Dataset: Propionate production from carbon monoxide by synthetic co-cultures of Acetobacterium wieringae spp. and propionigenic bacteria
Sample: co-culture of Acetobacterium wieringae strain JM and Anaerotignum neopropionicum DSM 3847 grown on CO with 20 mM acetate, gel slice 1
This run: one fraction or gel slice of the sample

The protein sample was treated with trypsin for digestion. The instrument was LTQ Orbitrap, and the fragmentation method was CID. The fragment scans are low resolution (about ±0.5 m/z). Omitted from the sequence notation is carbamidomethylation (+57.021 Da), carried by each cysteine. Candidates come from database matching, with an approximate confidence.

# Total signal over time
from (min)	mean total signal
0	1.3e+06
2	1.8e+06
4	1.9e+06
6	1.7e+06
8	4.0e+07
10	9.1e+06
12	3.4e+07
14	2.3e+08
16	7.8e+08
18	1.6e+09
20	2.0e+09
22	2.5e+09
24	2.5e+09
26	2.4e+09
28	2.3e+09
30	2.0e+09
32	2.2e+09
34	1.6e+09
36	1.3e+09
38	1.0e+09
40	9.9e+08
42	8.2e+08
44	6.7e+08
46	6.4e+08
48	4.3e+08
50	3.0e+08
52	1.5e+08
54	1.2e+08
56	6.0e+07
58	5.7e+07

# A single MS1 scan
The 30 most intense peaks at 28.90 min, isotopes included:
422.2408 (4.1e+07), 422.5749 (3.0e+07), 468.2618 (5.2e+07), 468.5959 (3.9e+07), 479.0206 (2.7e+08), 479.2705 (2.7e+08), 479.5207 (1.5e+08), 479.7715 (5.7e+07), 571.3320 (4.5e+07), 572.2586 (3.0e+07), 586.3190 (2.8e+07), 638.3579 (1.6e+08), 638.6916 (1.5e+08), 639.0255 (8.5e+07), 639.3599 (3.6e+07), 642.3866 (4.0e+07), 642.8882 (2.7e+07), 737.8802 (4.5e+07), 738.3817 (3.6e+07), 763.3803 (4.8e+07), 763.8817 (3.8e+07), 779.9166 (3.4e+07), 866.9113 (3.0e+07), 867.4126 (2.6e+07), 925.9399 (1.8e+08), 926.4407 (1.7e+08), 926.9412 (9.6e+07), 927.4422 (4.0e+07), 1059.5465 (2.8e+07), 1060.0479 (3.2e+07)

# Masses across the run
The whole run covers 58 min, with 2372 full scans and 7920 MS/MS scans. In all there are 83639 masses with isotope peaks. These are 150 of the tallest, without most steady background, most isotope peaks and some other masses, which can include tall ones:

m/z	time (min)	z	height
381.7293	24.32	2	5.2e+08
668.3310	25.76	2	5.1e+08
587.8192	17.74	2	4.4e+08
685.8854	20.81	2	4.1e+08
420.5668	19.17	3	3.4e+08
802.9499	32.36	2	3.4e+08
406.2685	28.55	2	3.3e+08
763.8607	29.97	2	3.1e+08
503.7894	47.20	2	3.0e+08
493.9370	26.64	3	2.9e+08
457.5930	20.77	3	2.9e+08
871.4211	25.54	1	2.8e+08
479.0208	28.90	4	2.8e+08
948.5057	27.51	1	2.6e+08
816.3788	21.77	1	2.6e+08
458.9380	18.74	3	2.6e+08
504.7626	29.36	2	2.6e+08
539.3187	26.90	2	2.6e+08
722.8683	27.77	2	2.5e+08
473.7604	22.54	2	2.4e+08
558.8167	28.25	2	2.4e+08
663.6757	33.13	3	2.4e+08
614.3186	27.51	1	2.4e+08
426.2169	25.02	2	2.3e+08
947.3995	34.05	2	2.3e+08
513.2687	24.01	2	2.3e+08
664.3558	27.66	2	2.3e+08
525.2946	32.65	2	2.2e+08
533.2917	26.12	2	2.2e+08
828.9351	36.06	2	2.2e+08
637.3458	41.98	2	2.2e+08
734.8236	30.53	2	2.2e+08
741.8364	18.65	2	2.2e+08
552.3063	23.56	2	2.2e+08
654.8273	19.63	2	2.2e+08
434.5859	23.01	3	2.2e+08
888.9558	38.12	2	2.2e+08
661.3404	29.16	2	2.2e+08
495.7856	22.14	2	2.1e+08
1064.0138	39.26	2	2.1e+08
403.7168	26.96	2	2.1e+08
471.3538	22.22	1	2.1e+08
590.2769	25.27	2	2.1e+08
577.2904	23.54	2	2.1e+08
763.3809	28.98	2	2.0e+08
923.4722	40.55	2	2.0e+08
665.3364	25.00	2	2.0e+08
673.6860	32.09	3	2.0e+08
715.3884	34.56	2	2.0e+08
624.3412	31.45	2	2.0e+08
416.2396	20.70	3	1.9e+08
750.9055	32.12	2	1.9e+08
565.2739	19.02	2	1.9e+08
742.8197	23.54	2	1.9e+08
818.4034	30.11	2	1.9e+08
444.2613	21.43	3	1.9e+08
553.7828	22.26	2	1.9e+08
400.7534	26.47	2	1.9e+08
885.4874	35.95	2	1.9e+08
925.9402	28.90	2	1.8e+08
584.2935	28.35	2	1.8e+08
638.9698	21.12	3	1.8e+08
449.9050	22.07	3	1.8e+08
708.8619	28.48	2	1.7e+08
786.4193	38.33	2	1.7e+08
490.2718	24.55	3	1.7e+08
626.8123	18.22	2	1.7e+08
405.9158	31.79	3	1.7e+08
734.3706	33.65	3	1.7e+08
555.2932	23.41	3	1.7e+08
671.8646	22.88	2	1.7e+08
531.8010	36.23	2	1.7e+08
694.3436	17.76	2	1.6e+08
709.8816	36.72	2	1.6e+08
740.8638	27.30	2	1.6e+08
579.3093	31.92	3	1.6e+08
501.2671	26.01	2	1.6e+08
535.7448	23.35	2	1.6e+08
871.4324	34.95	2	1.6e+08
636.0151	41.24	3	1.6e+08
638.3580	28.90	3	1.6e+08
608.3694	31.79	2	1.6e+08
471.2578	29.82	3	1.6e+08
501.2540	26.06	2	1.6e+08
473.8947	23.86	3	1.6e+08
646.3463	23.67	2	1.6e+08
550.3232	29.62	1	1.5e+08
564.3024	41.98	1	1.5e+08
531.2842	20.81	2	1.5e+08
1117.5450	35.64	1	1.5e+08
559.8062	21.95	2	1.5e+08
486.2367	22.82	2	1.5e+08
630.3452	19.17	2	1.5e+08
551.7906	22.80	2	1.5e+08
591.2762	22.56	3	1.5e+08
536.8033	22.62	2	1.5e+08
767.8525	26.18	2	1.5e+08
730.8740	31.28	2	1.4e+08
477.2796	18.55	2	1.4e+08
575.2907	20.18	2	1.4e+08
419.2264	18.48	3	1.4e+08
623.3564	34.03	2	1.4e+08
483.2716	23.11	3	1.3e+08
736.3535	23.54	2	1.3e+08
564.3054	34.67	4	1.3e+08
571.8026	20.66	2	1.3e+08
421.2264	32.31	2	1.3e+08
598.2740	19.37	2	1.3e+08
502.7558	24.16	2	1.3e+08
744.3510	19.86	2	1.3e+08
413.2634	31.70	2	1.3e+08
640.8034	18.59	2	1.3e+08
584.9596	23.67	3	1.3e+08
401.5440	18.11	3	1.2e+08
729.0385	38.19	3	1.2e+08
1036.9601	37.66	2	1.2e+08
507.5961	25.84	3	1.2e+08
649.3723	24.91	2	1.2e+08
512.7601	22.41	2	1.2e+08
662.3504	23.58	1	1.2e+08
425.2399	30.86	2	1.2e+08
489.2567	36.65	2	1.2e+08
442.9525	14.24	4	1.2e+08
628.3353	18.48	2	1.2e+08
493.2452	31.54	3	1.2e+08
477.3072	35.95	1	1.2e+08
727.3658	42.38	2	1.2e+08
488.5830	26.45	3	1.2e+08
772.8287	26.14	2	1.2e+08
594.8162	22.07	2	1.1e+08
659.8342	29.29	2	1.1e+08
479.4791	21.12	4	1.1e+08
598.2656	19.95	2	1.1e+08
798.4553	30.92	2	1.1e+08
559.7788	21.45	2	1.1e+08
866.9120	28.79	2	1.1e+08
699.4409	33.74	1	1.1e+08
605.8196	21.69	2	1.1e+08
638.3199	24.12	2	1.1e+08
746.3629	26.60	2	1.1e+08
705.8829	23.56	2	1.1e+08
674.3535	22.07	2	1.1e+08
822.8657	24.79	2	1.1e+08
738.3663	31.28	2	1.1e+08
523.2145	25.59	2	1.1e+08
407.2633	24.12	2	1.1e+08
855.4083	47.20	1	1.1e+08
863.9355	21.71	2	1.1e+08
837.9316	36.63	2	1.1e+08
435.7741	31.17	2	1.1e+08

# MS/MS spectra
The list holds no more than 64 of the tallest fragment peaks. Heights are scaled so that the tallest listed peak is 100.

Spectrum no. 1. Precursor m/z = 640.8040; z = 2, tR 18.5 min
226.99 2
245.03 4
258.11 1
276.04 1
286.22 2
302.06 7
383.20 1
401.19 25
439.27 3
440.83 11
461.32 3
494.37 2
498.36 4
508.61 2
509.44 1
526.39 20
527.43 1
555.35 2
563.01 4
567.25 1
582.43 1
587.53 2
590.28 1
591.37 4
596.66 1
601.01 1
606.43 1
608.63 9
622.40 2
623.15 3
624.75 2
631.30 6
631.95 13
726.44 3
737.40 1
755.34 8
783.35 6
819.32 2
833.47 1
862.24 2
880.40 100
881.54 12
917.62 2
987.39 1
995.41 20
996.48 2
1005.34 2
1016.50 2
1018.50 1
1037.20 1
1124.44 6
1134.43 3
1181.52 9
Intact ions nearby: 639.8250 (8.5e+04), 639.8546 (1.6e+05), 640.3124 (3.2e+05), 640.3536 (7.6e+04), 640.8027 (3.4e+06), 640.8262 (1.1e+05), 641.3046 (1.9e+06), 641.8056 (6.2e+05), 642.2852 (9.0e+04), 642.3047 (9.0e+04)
Peak labels:
- b3, 286.22
- b4, 401.19
- y3, 439.27
- y8^2, 440.83
- y4, 526.39
- y4+i, 527.43
- y10^2, 563.01
- y11^2, 591.37
- y5-17, 622.40
- precursor-18^2, 631.95
- y6, 726.44
- b8, 755.34
- y7, 783.35
- y8, 880.40
- y8+i, 881.54
- y9, 995.41
- y9+i, 996.48
- b10, 1005.34
- y10, 1124.44
- b11, 1134.43
- y11, 1181.52
Best match: VGEDPGSISYEK
Confidence: 99%
Alternative assignments: none

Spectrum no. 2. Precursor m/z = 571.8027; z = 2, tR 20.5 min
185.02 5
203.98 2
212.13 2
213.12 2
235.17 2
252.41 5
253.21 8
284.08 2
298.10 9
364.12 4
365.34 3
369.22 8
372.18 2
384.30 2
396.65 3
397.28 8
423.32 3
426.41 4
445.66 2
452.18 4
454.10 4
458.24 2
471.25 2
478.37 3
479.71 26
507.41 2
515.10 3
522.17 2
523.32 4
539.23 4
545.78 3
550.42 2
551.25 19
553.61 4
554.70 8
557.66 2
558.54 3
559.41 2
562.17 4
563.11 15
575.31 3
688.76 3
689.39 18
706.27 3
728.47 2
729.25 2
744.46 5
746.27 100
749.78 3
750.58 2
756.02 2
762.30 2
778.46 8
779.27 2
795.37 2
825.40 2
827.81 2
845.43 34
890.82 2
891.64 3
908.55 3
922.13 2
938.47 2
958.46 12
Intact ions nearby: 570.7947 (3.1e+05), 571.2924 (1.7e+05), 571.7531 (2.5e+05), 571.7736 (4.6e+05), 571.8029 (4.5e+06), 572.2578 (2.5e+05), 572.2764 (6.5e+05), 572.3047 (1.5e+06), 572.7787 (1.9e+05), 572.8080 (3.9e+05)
Peak labels:
- b2, 185.02
- b3, 298.10
- y3, 364.12
- a4, 369.22
- b4, 397.28
- y8^2, 423.32
- y9^2, 479.71
- b6-17, 551.25
- y5, 575.31
- y6, 689.39
- y7, 746.27
- y8, 845.43
- y9, 958.46
Best match: IALVGNPNCGK
Confidence: 99%
Alternative assignments: none

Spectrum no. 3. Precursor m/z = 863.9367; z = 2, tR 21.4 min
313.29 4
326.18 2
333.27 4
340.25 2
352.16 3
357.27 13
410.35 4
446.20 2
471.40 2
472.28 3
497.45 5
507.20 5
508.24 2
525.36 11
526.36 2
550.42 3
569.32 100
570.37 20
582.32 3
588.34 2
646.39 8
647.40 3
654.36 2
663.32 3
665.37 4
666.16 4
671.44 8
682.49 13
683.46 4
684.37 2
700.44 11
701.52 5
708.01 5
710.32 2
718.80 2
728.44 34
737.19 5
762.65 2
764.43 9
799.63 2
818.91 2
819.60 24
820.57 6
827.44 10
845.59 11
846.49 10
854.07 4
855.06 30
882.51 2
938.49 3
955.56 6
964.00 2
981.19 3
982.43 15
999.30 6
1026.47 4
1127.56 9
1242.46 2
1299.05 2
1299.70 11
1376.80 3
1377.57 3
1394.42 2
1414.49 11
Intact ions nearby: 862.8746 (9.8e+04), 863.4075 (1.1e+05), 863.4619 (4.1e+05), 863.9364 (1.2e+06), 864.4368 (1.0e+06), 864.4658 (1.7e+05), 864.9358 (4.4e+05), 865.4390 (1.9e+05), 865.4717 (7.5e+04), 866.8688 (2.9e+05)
Peak labels:
- b3, 313.29
- y3, 333.27
- b4-18, 410.35
- y4, 446.20
- b6-18, 582.32
- y6-17, 654.36
- y6, 671.44
- y14^2, 708.01
- y7-18, 710.32
- y7, 728.44
- y15^2, 764.43
- y8, 827.44
- precursor-18^2, 855.06
- b9-18, 882.51
- y9-17, 938.49
- y9, 955.56
- b10-17, 982.43
- y10, 1026.47
- y11, 1127.56
- y13, 1299.70
- b14-18, 1376.80
Best match: QAIDGDTAQVGPQIGEK
Confidence: 99%
Alternative assignments: none

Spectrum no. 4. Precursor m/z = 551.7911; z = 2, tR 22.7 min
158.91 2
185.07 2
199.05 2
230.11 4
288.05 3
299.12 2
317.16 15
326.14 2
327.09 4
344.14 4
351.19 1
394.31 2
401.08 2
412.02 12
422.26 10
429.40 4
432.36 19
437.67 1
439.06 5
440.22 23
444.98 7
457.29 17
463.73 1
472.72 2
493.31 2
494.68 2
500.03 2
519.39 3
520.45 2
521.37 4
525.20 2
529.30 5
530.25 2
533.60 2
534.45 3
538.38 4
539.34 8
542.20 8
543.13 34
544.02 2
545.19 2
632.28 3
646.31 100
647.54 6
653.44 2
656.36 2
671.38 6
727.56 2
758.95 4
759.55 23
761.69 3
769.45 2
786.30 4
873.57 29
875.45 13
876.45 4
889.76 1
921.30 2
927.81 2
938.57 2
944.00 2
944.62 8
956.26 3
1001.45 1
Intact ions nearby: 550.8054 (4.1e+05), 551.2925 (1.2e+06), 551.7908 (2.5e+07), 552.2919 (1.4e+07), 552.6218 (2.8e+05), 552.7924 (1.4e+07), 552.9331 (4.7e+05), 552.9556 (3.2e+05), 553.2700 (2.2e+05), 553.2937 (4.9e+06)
Peak labels:
- b3, 230.11
- y3, 317.16
- b4-18, 326.14
- b4-17, 327.09
- b4, 344.14
- y4, 432.36
- b5-17, 440.22
- b5, 457.29
- y5-18, 529.30
- b6-18, 538.38
- b6-17, 539.34
- precursor-18^2, 543.13
- y6, 646.31
- b7, 671.38
- y7, 759.55
- b8, 786.30
- y8, 873.57
- y9, 944.62
Best match: TGANLVDDGLK
Confidence: 99%
Alternative assignments: none

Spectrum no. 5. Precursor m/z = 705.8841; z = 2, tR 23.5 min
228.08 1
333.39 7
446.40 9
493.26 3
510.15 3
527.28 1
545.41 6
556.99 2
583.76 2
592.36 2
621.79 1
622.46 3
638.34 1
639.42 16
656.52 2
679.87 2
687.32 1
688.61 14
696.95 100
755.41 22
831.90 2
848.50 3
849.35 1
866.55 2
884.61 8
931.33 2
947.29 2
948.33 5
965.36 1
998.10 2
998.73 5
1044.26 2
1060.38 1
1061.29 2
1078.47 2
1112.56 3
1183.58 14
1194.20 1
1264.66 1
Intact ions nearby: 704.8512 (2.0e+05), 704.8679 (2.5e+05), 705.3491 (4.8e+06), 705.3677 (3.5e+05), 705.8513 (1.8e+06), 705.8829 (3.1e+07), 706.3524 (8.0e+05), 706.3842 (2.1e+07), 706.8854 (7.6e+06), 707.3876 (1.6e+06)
Peak labels:
- y3, 333.39
- y4, 446.40
- b5-17, 510.15
- y5, 545.41
- y11^2, 592.36
- b6-17, 639.42
- b6, 656.52
- precursor-18^2, 696.95
- y7, 755.41
- b8-18, 848.50
- y8, 884.61
- y9, 998.73
- y10, 1112.56
- y11, 1183.58
Best match: QVANNEPIVLGEK
Confidence: 99%
Alternative assignments: none

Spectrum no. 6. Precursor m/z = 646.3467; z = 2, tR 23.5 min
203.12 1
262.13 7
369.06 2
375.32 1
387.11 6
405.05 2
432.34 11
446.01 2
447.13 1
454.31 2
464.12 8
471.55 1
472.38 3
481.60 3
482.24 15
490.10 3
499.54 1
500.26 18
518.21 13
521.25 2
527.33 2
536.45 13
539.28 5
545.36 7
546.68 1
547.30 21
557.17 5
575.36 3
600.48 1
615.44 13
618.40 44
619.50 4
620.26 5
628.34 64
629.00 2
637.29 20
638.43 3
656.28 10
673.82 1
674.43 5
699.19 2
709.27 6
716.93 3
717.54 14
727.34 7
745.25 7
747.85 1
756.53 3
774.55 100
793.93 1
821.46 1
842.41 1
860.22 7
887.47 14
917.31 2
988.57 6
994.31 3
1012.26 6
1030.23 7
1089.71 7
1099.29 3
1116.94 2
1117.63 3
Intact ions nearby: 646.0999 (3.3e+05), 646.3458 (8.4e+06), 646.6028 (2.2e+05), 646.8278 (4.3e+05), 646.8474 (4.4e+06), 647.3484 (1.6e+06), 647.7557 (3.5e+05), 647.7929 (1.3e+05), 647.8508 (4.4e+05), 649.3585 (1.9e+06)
Peak labels:
- y2, 262.13
- b4-18, 387.11
- b4, 405.05
- y4, 432.34
- b5-18, 500.26
- b5, 518.21
- y11-18^2, 536.45
- y11^2, 545.36
- y5, 547.30
- b6-18, 557.17
- b6, 575.36
- y6, 618.40
- y6+i, 619.50
- precursor-18^2, 637.29
- b7-18, 656.28
- b7, 674.43
- y7, 717.54
- b8-18, 727.34
- b8, 745.25
- y8-18, 756.53
- y8, 774.55
- y9, 887.47
- y10, 988.57
- b12, 1117.63
Best match: TTTTIGVADGLSR
Confidence: 99%
Alternative assignments: none

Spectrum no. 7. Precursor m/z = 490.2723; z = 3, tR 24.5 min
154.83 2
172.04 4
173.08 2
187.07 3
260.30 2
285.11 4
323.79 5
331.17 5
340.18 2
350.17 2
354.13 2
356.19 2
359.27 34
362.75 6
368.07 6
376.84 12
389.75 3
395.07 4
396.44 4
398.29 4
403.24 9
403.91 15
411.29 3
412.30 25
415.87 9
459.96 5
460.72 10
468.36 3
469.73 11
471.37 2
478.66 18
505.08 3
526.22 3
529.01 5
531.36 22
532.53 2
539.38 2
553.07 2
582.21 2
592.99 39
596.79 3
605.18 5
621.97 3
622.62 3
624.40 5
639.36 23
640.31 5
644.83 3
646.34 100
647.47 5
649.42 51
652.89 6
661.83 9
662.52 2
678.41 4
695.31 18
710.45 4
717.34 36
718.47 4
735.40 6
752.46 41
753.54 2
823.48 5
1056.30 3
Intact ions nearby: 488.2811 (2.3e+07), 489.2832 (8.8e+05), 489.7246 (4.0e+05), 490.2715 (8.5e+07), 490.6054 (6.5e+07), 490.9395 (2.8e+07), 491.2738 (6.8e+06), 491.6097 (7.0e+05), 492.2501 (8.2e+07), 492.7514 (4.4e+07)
Peak labels:
- b2, 172.04
- y2, 260.30
- b3, 285.11
- y6^2, 323.79
- y3, 331.17
- y7^2, 359.27
- b7^2, 376.84
- b8-18^2, 403.24
- b8^2, 412.30
- y8^2, 415.87
- b9-18^2, 460.72
- b9^2, 469.73
- y10^2, 529.01
- y5, 531.36
- y5+i, 532.53
- y11^2, 592.99
- b6, 639.36
- b6+i, 640.31
- y6, 646.34
- y6+i, 647.47
- y12^2, 649.42
- b13-18^2, 652.89
- b13^2, 661.83
- y7, 717.34
- y7+i, 718.47
- b7-17, 735.40
- b7, 752.46
- b7+i, 753.54
- b8, 823.48
Best match: GNLKPEIADAEALK
Confidence: 99%
Alternative assignments: none

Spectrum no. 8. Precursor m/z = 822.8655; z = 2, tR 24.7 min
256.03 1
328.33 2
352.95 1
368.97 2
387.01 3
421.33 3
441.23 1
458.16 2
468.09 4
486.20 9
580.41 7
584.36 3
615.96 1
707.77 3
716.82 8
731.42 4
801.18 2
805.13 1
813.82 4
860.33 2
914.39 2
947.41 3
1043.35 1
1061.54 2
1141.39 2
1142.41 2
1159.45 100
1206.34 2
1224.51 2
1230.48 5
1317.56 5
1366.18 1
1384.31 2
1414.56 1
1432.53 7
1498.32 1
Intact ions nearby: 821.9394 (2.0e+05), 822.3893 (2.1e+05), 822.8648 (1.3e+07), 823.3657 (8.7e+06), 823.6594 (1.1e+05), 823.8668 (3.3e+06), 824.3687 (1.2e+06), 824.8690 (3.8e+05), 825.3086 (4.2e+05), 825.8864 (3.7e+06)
Peak labels:
- y3, 421.33
- a5, 458.16
- b5-18, 468.09
- b5, 486.20
- y9^2, 580.41
- y4, 584.36
- y12-18^2, 707.77
- y12^2, 716.82
- y5, 731.42
- precursor-18^2, 813.82
- y6, 860.33
- b9, 914.39
- y7, 947.41
- b10, 1061.54
- y9-18, 1141.39
- y9, 1159.45
- b11, 1224.51
- y10, 1230.48
- y11, 1317.56
- y12-18, 1414.56
- y12, 1432.53
Best match: LVDSAPDSEFYCNK
Confidence: 99%
Alternative assignments: none

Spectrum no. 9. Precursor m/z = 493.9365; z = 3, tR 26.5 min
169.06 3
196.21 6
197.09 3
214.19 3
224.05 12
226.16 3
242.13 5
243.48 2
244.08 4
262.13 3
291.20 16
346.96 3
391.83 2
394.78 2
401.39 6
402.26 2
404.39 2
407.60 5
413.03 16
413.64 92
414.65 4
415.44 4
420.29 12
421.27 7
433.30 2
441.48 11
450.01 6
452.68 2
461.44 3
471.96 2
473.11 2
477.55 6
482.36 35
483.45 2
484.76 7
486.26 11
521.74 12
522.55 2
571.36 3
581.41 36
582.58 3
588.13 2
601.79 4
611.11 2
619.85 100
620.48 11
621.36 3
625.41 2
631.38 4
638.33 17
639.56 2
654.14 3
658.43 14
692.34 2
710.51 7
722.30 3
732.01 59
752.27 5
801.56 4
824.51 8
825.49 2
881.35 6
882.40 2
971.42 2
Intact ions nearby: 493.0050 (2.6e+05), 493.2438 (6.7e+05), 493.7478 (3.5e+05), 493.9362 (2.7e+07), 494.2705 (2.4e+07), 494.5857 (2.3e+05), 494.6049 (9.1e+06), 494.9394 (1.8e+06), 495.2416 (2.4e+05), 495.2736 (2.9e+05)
Peak labels:
- a2, 214.19
- b2-18, 224.05
- b2, 242.13
- y5^2, 291.20
- y7^2, 413.03
- y11^3, 413.64
- b4-18, 420.29
- b8-18^2, 441.48
- y8^2, 486.26
- y9^2, 521.74
- y10^2, 571.36
- y5, 581.41
- y5+i, 582.58
- y11^2, 619.85
- b6-18, 638.33
- b12-18^2, 658.43
- y6, 710.51
- y7, 824.51
- y7+i, 825.49
- y8, 971.42
Best match: QLPVAFNEPSHIK
Confidence: 99%
Alternative assignments: none

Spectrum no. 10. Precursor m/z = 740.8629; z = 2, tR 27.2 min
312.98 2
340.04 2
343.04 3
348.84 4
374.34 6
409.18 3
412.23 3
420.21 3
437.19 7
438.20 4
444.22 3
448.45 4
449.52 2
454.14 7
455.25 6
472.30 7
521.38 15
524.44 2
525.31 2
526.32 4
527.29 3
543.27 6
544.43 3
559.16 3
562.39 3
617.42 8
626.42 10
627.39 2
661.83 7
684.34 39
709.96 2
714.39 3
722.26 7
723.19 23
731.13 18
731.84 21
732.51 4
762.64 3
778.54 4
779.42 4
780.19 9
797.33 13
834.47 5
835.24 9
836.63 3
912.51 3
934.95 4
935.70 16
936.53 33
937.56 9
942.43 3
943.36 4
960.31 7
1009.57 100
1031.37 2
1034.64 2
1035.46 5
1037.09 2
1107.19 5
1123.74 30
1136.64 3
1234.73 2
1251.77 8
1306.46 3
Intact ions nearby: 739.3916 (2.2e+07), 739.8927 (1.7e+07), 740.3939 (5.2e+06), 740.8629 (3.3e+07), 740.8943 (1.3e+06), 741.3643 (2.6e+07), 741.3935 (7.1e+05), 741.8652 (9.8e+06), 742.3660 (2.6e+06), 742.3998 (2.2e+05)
Peak labels:
- y3, 374.34
- a5, 444.22
- b5-18, 454.14
- b5, 472.30
- y4, 521.38
- y9^2, 562.39
- y10-18^2, 617.42
- y10^2, 626.42
- y5 or b7, 684.34
- precursor-18^2, 731.84
- b8 or y6, 797.33
- y7, 912.51
- b9-18, 942.43
- y8, 1009.57
- y9, 1123.74
- y10-17, 1234.73
- y10, 1251.77
Best match: GTAQNPDIYFQAR
Confidence: 99%
Alternative assignments: none

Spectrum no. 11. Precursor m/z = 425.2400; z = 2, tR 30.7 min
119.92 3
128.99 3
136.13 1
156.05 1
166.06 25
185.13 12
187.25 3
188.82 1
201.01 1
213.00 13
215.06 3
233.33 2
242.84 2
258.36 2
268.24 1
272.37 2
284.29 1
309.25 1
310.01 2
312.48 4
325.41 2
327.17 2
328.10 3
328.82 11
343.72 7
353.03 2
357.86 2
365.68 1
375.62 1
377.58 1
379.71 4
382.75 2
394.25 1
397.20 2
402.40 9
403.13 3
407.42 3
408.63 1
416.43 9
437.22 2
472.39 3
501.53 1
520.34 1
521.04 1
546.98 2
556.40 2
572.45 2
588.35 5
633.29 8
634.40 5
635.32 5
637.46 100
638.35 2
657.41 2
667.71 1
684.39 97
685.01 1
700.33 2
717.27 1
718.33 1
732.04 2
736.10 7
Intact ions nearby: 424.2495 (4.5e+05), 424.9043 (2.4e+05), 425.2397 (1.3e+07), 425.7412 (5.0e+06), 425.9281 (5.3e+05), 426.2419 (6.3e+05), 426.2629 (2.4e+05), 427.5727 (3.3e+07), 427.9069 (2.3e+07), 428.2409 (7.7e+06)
Peak labels:
- immonium F, 119.92
- y1, 166.06
- a2, 185.13
- b2, 213.00
- b3, 328.10
- y3, 407.42
- precursor-18^2, 416.43
- y5, 637.46
- y5+i, 638.35
- b6, 684.39
Best match: VIDDIKF
Confidence: 95%
Alternative assignments: none

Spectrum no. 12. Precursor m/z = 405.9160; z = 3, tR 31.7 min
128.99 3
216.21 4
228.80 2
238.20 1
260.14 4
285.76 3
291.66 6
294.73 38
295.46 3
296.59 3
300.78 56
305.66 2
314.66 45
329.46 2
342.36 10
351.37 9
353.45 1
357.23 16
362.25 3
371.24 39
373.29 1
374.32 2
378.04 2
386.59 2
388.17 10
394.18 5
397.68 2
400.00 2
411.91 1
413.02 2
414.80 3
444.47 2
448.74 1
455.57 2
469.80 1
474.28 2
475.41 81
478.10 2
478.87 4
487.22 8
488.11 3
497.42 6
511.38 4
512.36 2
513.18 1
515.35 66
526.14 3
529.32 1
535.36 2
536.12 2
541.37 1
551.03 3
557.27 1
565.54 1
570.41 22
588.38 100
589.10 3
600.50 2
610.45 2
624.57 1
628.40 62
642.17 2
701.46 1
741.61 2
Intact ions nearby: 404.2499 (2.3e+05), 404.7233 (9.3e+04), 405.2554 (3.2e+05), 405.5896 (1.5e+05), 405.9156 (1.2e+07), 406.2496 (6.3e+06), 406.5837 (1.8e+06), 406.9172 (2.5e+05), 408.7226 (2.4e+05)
Peak labels:
- b2, 216.21
- y2, 260.14
- y5-18^2, 285.76
- y5^2, 294.73
- b6-18^2, 305.66
- b6^2, 314.66
- y6-18^2, 342.36
- y6^2, 351.37
- b7-18^2, 362.25
- b7^2, 371.24
- y3, 388.17
- b8^2, 414.80
- y4, 475.41
- b9^2, 478.87
- b5, 515.35
- y5-18, 570.41
- y5, 588.38
- b6, 628.40
Best match: SKVEAILSQLK
Confidence: 99%
Alternative assignments: none

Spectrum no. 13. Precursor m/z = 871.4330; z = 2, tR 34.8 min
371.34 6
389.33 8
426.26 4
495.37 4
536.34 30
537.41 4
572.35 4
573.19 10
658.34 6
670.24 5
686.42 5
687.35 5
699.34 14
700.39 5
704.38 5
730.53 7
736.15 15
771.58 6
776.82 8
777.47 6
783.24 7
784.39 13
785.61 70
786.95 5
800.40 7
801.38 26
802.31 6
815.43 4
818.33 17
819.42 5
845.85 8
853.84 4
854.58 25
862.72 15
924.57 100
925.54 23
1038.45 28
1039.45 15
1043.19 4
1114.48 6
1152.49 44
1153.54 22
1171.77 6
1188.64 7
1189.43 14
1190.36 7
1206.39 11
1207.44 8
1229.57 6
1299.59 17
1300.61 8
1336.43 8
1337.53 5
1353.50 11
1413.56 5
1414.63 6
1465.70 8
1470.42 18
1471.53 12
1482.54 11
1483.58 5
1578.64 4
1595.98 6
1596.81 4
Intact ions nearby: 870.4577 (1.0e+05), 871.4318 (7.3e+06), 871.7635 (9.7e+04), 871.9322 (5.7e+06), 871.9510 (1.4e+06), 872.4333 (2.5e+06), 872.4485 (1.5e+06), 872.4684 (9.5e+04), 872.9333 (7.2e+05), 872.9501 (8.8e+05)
Peak labels:
- y3, 389.33
- b5-17, 426.26
- y4, 536.34
- y4+i, 537.41
- b6-18, 572.35
- b6-17, 573.19
- b7-18, 686.42
- y5, 699.34
- y5+i, 700.39
- b7, 704.38
- y12^2, 736.15
- y13^2, 785.61
- b8-18, 800.40
- b8-17, 801.38
- b8-17+i, 802.31
- b8, 818.33
- b8+i, 819.42
- y7, 924.57
- y7+i, 925.54
- y8, 1038.45
- y8+i, 1039.45
- y9, 1152.49
- y9+i, 1153.54
- b11-18, 1188.64
- b11-17, 1189.43
- b11-17+i, 1190.36
- b11, 1206.39
- b11+i, 1207.44
- y10, 1299.59
- y10+i, 1300.61
- b12-17, 1336.43
- b12-17+i, 1337.53
- b12, 1353.50
- y11, 1413.56
- b13-17, 1465.70
- y12, 1470.42
- y12+i, 1471.53
- b13, 1482.54
- b13+i, 1483.58
- b14-17, 1578.64
Best match: TAVGNFNNPQYFELK
Confidence: 99%
Alternative assignments: none

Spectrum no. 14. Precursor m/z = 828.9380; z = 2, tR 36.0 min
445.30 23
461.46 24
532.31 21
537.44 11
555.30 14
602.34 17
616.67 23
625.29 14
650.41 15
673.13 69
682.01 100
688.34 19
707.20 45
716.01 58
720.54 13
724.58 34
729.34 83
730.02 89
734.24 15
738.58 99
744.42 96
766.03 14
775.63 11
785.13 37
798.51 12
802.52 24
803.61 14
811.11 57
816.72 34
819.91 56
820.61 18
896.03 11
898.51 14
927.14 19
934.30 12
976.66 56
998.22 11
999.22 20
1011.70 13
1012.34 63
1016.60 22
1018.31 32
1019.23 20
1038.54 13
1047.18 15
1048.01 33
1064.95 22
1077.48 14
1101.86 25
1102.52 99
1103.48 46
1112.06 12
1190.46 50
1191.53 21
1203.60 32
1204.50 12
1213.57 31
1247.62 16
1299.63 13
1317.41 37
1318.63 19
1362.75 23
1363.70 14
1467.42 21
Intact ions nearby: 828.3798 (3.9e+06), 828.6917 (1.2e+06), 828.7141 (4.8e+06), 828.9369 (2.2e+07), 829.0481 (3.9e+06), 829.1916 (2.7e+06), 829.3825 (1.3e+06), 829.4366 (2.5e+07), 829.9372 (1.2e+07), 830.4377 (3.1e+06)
Peak labels:
- b5-18, 537.44
- b5, 555.30
- y12^2, 602.34
- b14^2, 682.01
- y14^2, 716.01
- b15^2, 738.58
- precursor-18^2, 819.91
- b11, 1077.48
- y11, 1102.52
- y11+i, 1103.48
- b12, 1190.46
- b12+i, 1191.53
- y12, 1203.60
- y12+i, 1204.50
- b13, 1247.62
- y13, 1317.41
- b14, 1362.75
- b14+i, 1363.70
Best match: ILINTPSSHGGIGDLY
Confidence: 99%
Alternative assignments: none

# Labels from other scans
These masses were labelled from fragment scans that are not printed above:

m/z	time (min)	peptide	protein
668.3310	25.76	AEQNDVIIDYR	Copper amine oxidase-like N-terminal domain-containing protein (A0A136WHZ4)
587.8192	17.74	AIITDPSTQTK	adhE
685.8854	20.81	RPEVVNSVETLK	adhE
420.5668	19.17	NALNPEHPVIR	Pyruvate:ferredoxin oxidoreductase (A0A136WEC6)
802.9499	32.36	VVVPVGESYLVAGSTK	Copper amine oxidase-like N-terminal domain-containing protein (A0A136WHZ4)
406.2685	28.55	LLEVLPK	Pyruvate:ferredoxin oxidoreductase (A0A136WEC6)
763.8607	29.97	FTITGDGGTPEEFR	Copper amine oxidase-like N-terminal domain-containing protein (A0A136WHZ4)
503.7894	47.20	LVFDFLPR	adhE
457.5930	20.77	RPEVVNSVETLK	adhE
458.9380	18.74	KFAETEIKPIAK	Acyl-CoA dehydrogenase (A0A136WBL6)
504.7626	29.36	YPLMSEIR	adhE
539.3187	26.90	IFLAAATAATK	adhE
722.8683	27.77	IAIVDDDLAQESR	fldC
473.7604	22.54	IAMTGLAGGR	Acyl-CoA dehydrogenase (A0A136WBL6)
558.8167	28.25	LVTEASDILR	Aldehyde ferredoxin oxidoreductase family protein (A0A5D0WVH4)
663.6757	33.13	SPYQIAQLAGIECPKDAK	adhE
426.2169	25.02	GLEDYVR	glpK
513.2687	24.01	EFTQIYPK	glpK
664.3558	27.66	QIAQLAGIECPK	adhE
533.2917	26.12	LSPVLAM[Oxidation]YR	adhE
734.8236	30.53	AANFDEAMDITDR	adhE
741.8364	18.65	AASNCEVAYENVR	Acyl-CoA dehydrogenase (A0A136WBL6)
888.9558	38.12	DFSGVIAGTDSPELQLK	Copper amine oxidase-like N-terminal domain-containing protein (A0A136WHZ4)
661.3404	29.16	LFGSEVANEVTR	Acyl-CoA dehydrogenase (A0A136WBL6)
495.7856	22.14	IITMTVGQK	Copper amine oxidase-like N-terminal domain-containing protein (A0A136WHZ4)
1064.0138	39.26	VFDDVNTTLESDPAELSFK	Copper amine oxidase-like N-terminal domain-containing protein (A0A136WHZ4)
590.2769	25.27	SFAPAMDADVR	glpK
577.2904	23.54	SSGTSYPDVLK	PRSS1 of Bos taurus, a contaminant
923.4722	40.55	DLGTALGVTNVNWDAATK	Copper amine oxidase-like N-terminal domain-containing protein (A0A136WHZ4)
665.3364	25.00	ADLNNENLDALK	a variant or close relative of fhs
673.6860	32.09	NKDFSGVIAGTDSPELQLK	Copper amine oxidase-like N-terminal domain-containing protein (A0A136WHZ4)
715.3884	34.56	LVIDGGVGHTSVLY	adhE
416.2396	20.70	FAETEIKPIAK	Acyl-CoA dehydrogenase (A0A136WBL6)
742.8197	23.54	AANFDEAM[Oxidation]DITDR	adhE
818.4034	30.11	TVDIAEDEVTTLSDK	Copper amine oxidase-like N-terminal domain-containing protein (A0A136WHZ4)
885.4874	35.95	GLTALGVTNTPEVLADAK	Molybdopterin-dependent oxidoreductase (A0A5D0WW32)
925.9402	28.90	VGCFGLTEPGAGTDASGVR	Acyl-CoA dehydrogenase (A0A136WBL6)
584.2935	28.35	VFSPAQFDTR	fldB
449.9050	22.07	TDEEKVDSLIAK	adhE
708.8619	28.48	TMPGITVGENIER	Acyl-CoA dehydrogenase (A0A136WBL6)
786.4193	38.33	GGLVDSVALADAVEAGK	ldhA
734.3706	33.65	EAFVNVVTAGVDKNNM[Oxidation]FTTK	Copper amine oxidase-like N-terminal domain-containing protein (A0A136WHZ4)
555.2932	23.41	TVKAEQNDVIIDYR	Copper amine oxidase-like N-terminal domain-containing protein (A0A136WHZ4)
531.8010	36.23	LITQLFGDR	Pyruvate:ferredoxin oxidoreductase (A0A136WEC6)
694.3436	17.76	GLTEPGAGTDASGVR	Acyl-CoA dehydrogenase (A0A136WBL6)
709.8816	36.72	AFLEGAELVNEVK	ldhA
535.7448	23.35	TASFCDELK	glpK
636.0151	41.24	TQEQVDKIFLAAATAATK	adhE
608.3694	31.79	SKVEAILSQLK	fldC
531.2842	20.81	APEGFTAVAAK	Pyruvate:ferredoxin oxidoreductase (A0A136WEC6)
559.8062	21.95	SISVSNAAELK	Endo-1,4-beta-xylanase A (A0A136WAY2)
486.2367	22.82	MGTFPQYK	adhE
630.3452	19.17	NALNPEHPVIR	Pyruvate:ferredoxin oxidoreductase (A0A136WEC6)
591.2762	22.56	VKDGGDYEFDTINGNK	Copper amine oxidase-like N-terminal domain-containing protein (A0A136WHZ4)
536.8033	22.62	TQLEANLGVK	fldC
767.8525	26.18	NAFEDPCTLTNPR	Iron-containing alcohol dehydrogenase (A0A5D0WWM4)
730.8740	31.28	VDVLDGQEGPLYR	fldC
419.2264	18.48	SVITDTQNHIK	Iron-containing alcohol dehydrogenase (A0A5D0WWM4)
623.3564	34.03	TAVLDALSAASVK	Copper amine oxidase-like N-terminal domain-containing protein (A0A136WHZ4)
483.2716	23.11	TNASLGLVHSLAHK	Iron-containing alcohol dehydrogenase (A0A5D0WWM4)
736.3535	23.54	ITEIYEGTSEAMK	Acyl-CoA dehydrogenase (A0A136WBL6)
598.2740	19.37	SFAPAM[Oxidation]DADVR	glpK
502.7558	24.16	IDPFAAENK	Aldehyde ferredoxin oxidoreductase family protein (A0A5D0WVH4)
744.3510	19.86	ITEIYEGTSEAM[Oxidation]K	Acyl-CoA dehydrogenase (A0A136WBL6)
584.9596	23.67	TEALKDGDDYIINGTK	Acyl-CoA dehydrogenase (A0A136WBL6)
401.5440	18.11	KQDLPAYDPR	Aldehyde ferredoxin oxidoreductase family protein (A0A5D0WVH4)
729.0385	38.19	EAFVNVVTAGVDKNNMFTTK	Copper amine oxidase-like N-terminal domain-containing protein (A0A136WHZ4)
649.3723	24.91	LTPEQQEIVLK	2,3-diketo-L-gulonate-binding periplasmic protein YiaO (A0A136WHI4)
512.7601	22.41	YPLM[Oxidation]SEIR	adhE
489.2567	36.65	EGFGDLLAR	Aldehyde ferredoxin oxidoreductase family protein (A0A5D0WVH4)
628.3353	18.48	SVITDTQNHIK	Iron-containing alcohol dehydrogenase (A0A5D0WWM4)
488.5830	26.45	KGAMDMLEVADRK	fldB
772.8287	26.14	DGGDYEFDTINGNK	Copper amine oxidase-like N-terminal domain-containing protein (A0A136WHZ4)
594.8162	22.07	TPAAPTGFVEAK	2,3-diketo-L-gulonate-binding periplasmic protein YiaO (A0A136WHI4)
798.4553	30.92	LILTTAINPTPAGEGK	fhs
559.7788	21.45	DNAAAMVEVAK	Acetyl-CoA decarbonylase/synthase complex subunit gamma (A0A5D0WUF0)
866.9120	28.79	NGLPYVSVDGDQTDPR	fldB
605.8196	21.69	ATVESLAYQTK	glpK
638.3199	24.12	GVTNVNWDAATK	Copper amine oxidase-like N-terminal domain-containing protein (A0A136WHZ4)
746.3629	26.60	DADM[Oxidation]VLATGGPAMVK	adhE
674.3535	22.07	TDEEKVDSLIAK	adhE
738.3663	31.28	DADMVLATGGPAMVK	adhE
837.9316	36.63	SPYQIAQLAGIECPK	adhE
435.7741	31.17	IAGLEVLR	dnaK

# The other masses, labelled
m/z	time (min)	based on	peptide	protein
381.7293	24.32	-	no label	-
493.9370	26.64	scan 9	QLPVAFNEPSHIK	Iron-containing alcohol dehydrogenase (A0A5D0WWM4)
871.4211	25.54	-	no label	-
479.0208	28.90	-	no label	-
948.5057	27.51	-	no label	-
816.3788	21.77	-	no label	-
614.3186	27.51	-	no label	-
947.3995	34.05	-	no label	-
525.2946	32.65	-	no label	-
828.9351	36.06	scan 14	ILINTPSSHGGIGDLY	adhE
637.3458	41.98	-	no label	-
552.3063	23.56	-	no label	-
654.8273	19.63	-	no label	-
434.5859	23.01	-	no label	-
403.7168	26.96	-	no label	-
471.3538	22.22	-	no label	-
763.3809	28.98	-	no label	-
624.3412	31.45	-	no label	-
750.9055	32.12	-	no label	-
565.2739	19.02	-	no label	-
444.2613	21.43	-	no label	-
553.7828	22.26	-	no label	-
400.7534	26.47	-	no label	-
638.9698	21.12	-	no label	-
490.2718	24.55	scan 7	GNLKPEIADAEALK	Aldehyde ferredoxin oxidoreductase family protein (A0A5D0WVH4)
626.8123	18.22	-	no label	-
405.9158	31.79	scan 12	SKVEAILSQLK	fldC
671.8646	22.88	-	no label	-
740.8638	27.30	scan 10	GTAQNPDIYFQAR	Pyruvate:ferredoxin oxidoreductase (A0A136WEC6)
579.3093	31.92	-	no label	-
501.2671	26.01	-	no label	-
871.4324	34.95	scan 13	TAVGNFNNPQYFELK	Copper amine oxidase-like N-terminal domain-containing protein (A0A136WHZ4)
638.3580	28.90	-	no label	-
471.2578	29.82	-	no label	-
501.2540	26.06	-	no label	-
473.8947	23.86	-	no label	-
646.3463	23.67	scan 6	TTTTIGVADGLSR	fhs
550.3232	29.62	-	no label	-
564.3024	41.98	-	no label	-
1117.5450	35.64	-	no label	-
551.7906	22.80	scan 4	TGANLVDDGLK	Flavodoxin (A0A5D0WIV0)
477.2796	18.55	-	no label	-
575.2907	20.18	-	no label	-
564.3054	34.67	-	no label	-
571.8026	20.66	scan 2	IALVGNPNCGK	feoB
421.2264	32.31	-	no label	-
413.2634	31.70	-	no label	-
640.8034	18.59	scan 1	VGEDPGSISYEK	folD
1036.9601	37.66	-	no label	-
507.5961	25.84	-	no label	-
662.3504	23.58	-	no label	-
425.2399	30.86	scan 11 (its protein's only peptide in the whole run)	VIDDIKF	Iron-sulfur cluster assembly scaffold protein (A0A1F2PI37) (rests on one peptide)
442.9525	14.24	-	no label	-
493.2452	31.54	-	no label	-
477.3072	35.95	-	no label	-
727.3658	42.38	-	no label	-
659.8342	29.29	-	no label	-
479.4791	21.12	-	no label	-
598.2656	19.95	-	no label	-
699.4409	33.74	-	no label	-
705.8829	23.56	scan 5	QVANNEPIVLGEK	Molybdopterin-dependent oxidoreductase (A0A5D0WW32)
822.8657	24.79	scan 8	LVDSAPDSEFYCNK	glpK
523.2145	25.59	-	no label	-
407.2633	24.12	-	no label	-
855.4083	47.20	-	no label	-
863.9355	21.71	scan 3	QAIDGDTAQVGPQIGEK	Electron transfer flavoprotein small subunit (A0A136WBL4)

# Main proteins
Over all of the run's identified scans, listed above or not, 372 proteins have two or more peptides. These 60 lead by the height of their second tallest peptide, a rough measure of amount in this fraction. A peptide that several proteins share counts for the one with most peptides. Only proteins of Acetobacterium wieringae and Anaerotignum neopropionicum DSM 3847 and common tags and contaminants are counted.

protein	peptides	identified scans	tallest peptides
Aldehyde-alcohol dehydrogenase (adhE, A0A136WFY6, Anaerotignum neopropionicum)	84	147	4.4e+08 4.1e+08 3.0e+08
Copper amine oxidase-like N-terminal domain-containing protein (CLNEO_01590, A0A136WHZ4, Anaerotignum neopropionicum)	64	99	5.1e+08 3.4e+08 3.1e+08
Pyruvate:ferredoxin oxidoreductase (nifJ_3, A0A136WEC6, Anaerotignum neopropionicum)	77	115	3.4e+08 3.3e+08 1.7e+08
Acyl-CoA dehydrogenase (acdA_1, A0A136WBL6, Anaerotignum neopropionicum)	24	43	2.6e+08 2.4e+08 2.2e+08
Glycerol kinase (glpK, A0A5D0WH57, Acetobacterium wieringae)	25	38	2.3e+08 2.3e+08 2.1e+08
Aldehyde ferredoxin oxidoreductase family protein (FXB42_01365, A0A5D0WVH4, Acetobacterium wieringae)	32	48	2.4e+08 1.7e+08 1.3e+08
R-phenyllactate dehydratase beta subunit (fldC, A0A136WEH2, Anaerotignum neopropionicum)	19	35	2.5e+08 1.7e+08 1.5e+08
Formate--tetrahydrofolate ligase (fhs, A0ABY6HCB1, Acetobacterium wieringae)	33	40	2.0e+08 1.6e+08 1.1e+08
D-lactate dehydrogenase (ldhA, A0A136WBX3, Anaerotignum neopropionicum)	25	35	1.7e+08 1.6e+08 1.1e+08
Iron-containing alcohol dehydrogenase (FXB42_01820, A0A5D0WWM4, Acetobacterium wieringae)	34	55	2.9e+08 1.5e+08 1.4e+08
R-phenyllactate dehydratase subunit alpha (fldB, A0A136WE19, Anaerotignum neopropionicum)	30	43	1.8e+08 1.2e+08 1.1e+08
Molybdopterin-dependent oxidoreductase (FXB42_01835, A0A5D0WW32, Acetobacterium wieringae)	66	98	1.9e+08 1.1e+08 9.6e+07
2,3-diketo-L-gulonate-binding periplasmic protein YiaO (yiaO_1, A0A136WHI4, Anaerotignum neopropionicum)	14	18	1.2e+08 1.1e+08 6.4e+07
Flavodoxin (FXB42_15420, A0A5D0WIV0, Acetobacterium wieringae)	4	4	1.5e+08 8.4e+07 5.7e+06
Chaperone protein DnaK (dnaK, A0A5D0WN69, Acetobacterium wieringae)	21	30	1.1e+08 8.2e+07 5.4e+07
Elongation factor Tu (tufA_2, A0A1F2PCN9, Acetobacterium wieringae)	22	32	7.9e+07 7.8e+07 6.4e+07
Serine protease 1 (PRSS1, P00760, Bos taurus), a common contaminant	9	15	2.1e+08 7.5e+07 6.8e+07
Endo-1,4-beta-xylanase A (xynA1_1, A0A136WID8, Anaerotignum neopropionicum)	31	41	9.4e+07 7.4e+07 4.9e+07
phosphoenolpyruvate--glycerone phosphotransferase (dhaK_1, A0A1F2PKU9, Acetobacterium wieringae)	9	13	8.1e+07 6.7e+07 3.1e+07
Acetyl-CoA decarbonylase/synthase complex subunit gamma (FXB42_03305, A0A5D0WUF0, Acetobacterium wieringae)	15	26	1.1e+08 6.3e+07 5.0e+07
Electron transfer flavoprotein small subunit (acrB_2, A0A136WBL4, Anaerotignum neopropionicum)	20	30	1.1e+08 5.9e+07 5.4e+07
Ferrous iron transport protein B (feoB, A0ABY6HAG4, Acetobacterium wieringae)	17	21	1.3e+08 5.8e+07 4.3e+07
Pyruvate:ferredoxin oxidoreductase (nifJ, A0A1F2PLS7, Acetobacterium wieringae)	29	32	7.0e+07 5.7e+07 4.6e+07
Chaperonin GroEL (groL, A0A1F2PEH1, Acetobacterium wieringae)	16	20	5.8e+07 5.7e+07 5.4e+07
Bifunctional protein FolD (folD, A0A1F2PEK7, Acetobacterium wieringae)	13	17	1.3e+08 5.5e+07 5.3e+07
Ferrous iron transport protein B (feoB_2, A0A136WCM2, Anaerotignum neopropionicum)	18	22	6.7e+07 5.4e+07 4.2e+07
Clostridial hydrophobic W (FXB42_07820, A0A5D0WNU2, Acetobacterium wieringae)	25	27	5.5e+07 5.2e+07 5.0e+07
Elongation factor G (fusA_2, A0A1F2PEN7, Acetobacterium wieringae)	20	23	5.1e+07 5.0e+07 4.4e+07
Acetate CoA-transferase YdiF (ydiF, A0A136WE04, Anaerotignum neopropionicum)	17	26	7.7e+07 4.8e+07 4.2e+07
Pyruvate, phosphate dikinase (ppdK, A0A136WJ78, Anaerotignum neopropionicum)	31	45	4.7e+07 4.6e+07 4.5e+07
NADP-reducing hydrogenase subunit HndC (hndD, A0A1F2PKU0, Acetobacterium wieringae)	17	20	4.8e+07 4.6e+07 2.1e+07
Elongation factor G (fusA_1, A0A136WF04, Anaerotignum neopropionicum)	23	30	5.4e+07 4.5e+07 4.4e+07
Propanediol utilization microcompartment protein PduB (pduB, A0A1F2PF52, Acetobacterium wieringae)	6	6	4.6e+07 4.5e+07 4.3e+07
6,7-dimethyl-8-ribityllumazine synthase (ribH, A0A136WC17, Anaerotignum neopropionicum)	6	6	5.7e+07 4.3e+07 4.1e+07
Endo-1,4-beta-xylanase A (xynA1_11, A0A136WAY2, Anaerotignum neopropionicum)	17	23	1.5e+08 4.2e+07 2.5e+07
ATP synthase subunit alpha (atpA_2, A0A1F2PFK5, Acetobacterium wieringae)	12	14	4.5e+07 4.2e+07 2.3e+07
Carbon monoxide dehydrogenase (FXB42_03310, A0A5D0WWA0, Acetobacterium wieringae)	13	20	7.9e+07 4.1e+07 2.8e+07
HAMP domain-containing protein (FXB42_13780, A0A5D0WIE9, Acetobacterium wieringae)	25	27	5.6e+07 4.0e+07 3.8e+07
3-deoxy-7-phosphoheptulonate synthase (aroF, A0A1F2PIE3, Acetobacterium wieringae)	16	25	4.6e+07 4.0e+07 3.8e+07
Elongation factor Tu (tuf, A0A136WDQ3, Anaerotignum neopropionicum)	18	32	5.0e+07 3.9e+07 3.1e+07
Glutamine synthetase (glnA_1, A0A136WDX0, Anaerotignum neopropionicum)	33	46	4.4e+07 3.8e+07 3.6e+07
Hydroxylamine reductase (hcp, A0A5D0WW18, Acetobacterium wieringae)	22	29	4.8e+07 3.8e+07 3.8e+07
Methionine gamma-lyase (mdeA_1, A0A136WFP8, Anaerotignum neopropionicum)	13	15	5.1e+07 3.8e+07 3.4e+07
V-type ATP synthase alpha chain (ntpA, A0A136WD36, Anaerotignum neopropionicum)	17	20	4.5e+07 3.7e+07 3.4e+07
NADH-quinone oxidoreductase subunit NuoF (FXB42_01830, A0A5D0WX77, Acetobacterium wieringae)	29	35	4.2e+07 3.5e+07 3.1e+07
Peptidoglycan DD-metalloendopeptidase family protein (FXB42_08500, A0A5D0WQ24, Acetobacterium wieringae)	7	9	5.8e+07 3.3e+07 3.0e+07
D-methionine-binding lipoprotein MetQ (metQ, A0A136WEB0, Anaerotignum neopropionicum)	6	8	3.5e+07 3.2e+07 2.3e+07
pyridoxal kinase (pdxK, A0A1F2PF24, Acetobacterium wieringae)	5	6	4.6e+07 3.2e+07 6.4e+06
Elongation factor G (fusA, A0A5D0WND1, Acetobacterium wieringae)	23	36	5.9e+07 3.1e+07 2.5e+07
Glutamine synthetase type III (FXB42_03820, A0A5D0WUB8, Acetobacterium wieringae)	17	17	3.8e+07 3.1e+07 2.7e+07
V-type ATP synthase subunit I (CLNEO_23330, A0A136WDI5, Anaerotignum neopropionicum)	9	10	3.5e+07 3.0e+07 2.1e+07
Molybdopterin-dependent oxidoreductase (FXB42_00785, A0A5D0WV60, Acetobacterium wieringae)	26	29	3.0e+07 2.8e+07 2.6e+07
S-adenosylmethionine synthase (metK, A0A136WBY3, Anaerotignum neopropionicum)	13	14	3.5e+07 2.8e+07 2.5e+07
Cellulosome-anchoring protein (ancA_4, A0A136WF80, Anaerotignum neopropionicum)	35	44	7.7e+07 2.7e+07 2.7e+07
Formate dehydrogenase subunit alpha (fdhF, A0A1F2PKE7, Acetobacterium wieringae)	18	18	3.2e+07 2.7e+07 1.8e+07
Carbon monoxide dehydrogenase (cooS, A0A5D0WUD3, Acetobacterium wieringae)	11	15	3.9e+07 2.7e+07 1.2e+07
Acetate kinase (ackA, A0A5D0WVR3, Acetobacterium wieringae)	8	12	2.9e+07 2.7e+07 7.8e+06
Carbon monoxide dehydrogenase (cooS1_1, A0A1F2PE74, Acetobacterium wieringae)	10	11	3.8e+07 2.7e+07 1.3e+07
Methyl-accepting chemotaxis protein 4 (mcp4_1, A0A136WIZ1, Anaerotignum neopropionicum)	8	11	2.8e+07 2.7e+07 1.5e+07
Acetyl-CoA decarbonylase/synthase complex subunit delta (FXB42_03300, A0A5D0WUQ1, Acetobacterium wieringae)	7	9	2.9e+07 2.7e+07 2.4e+07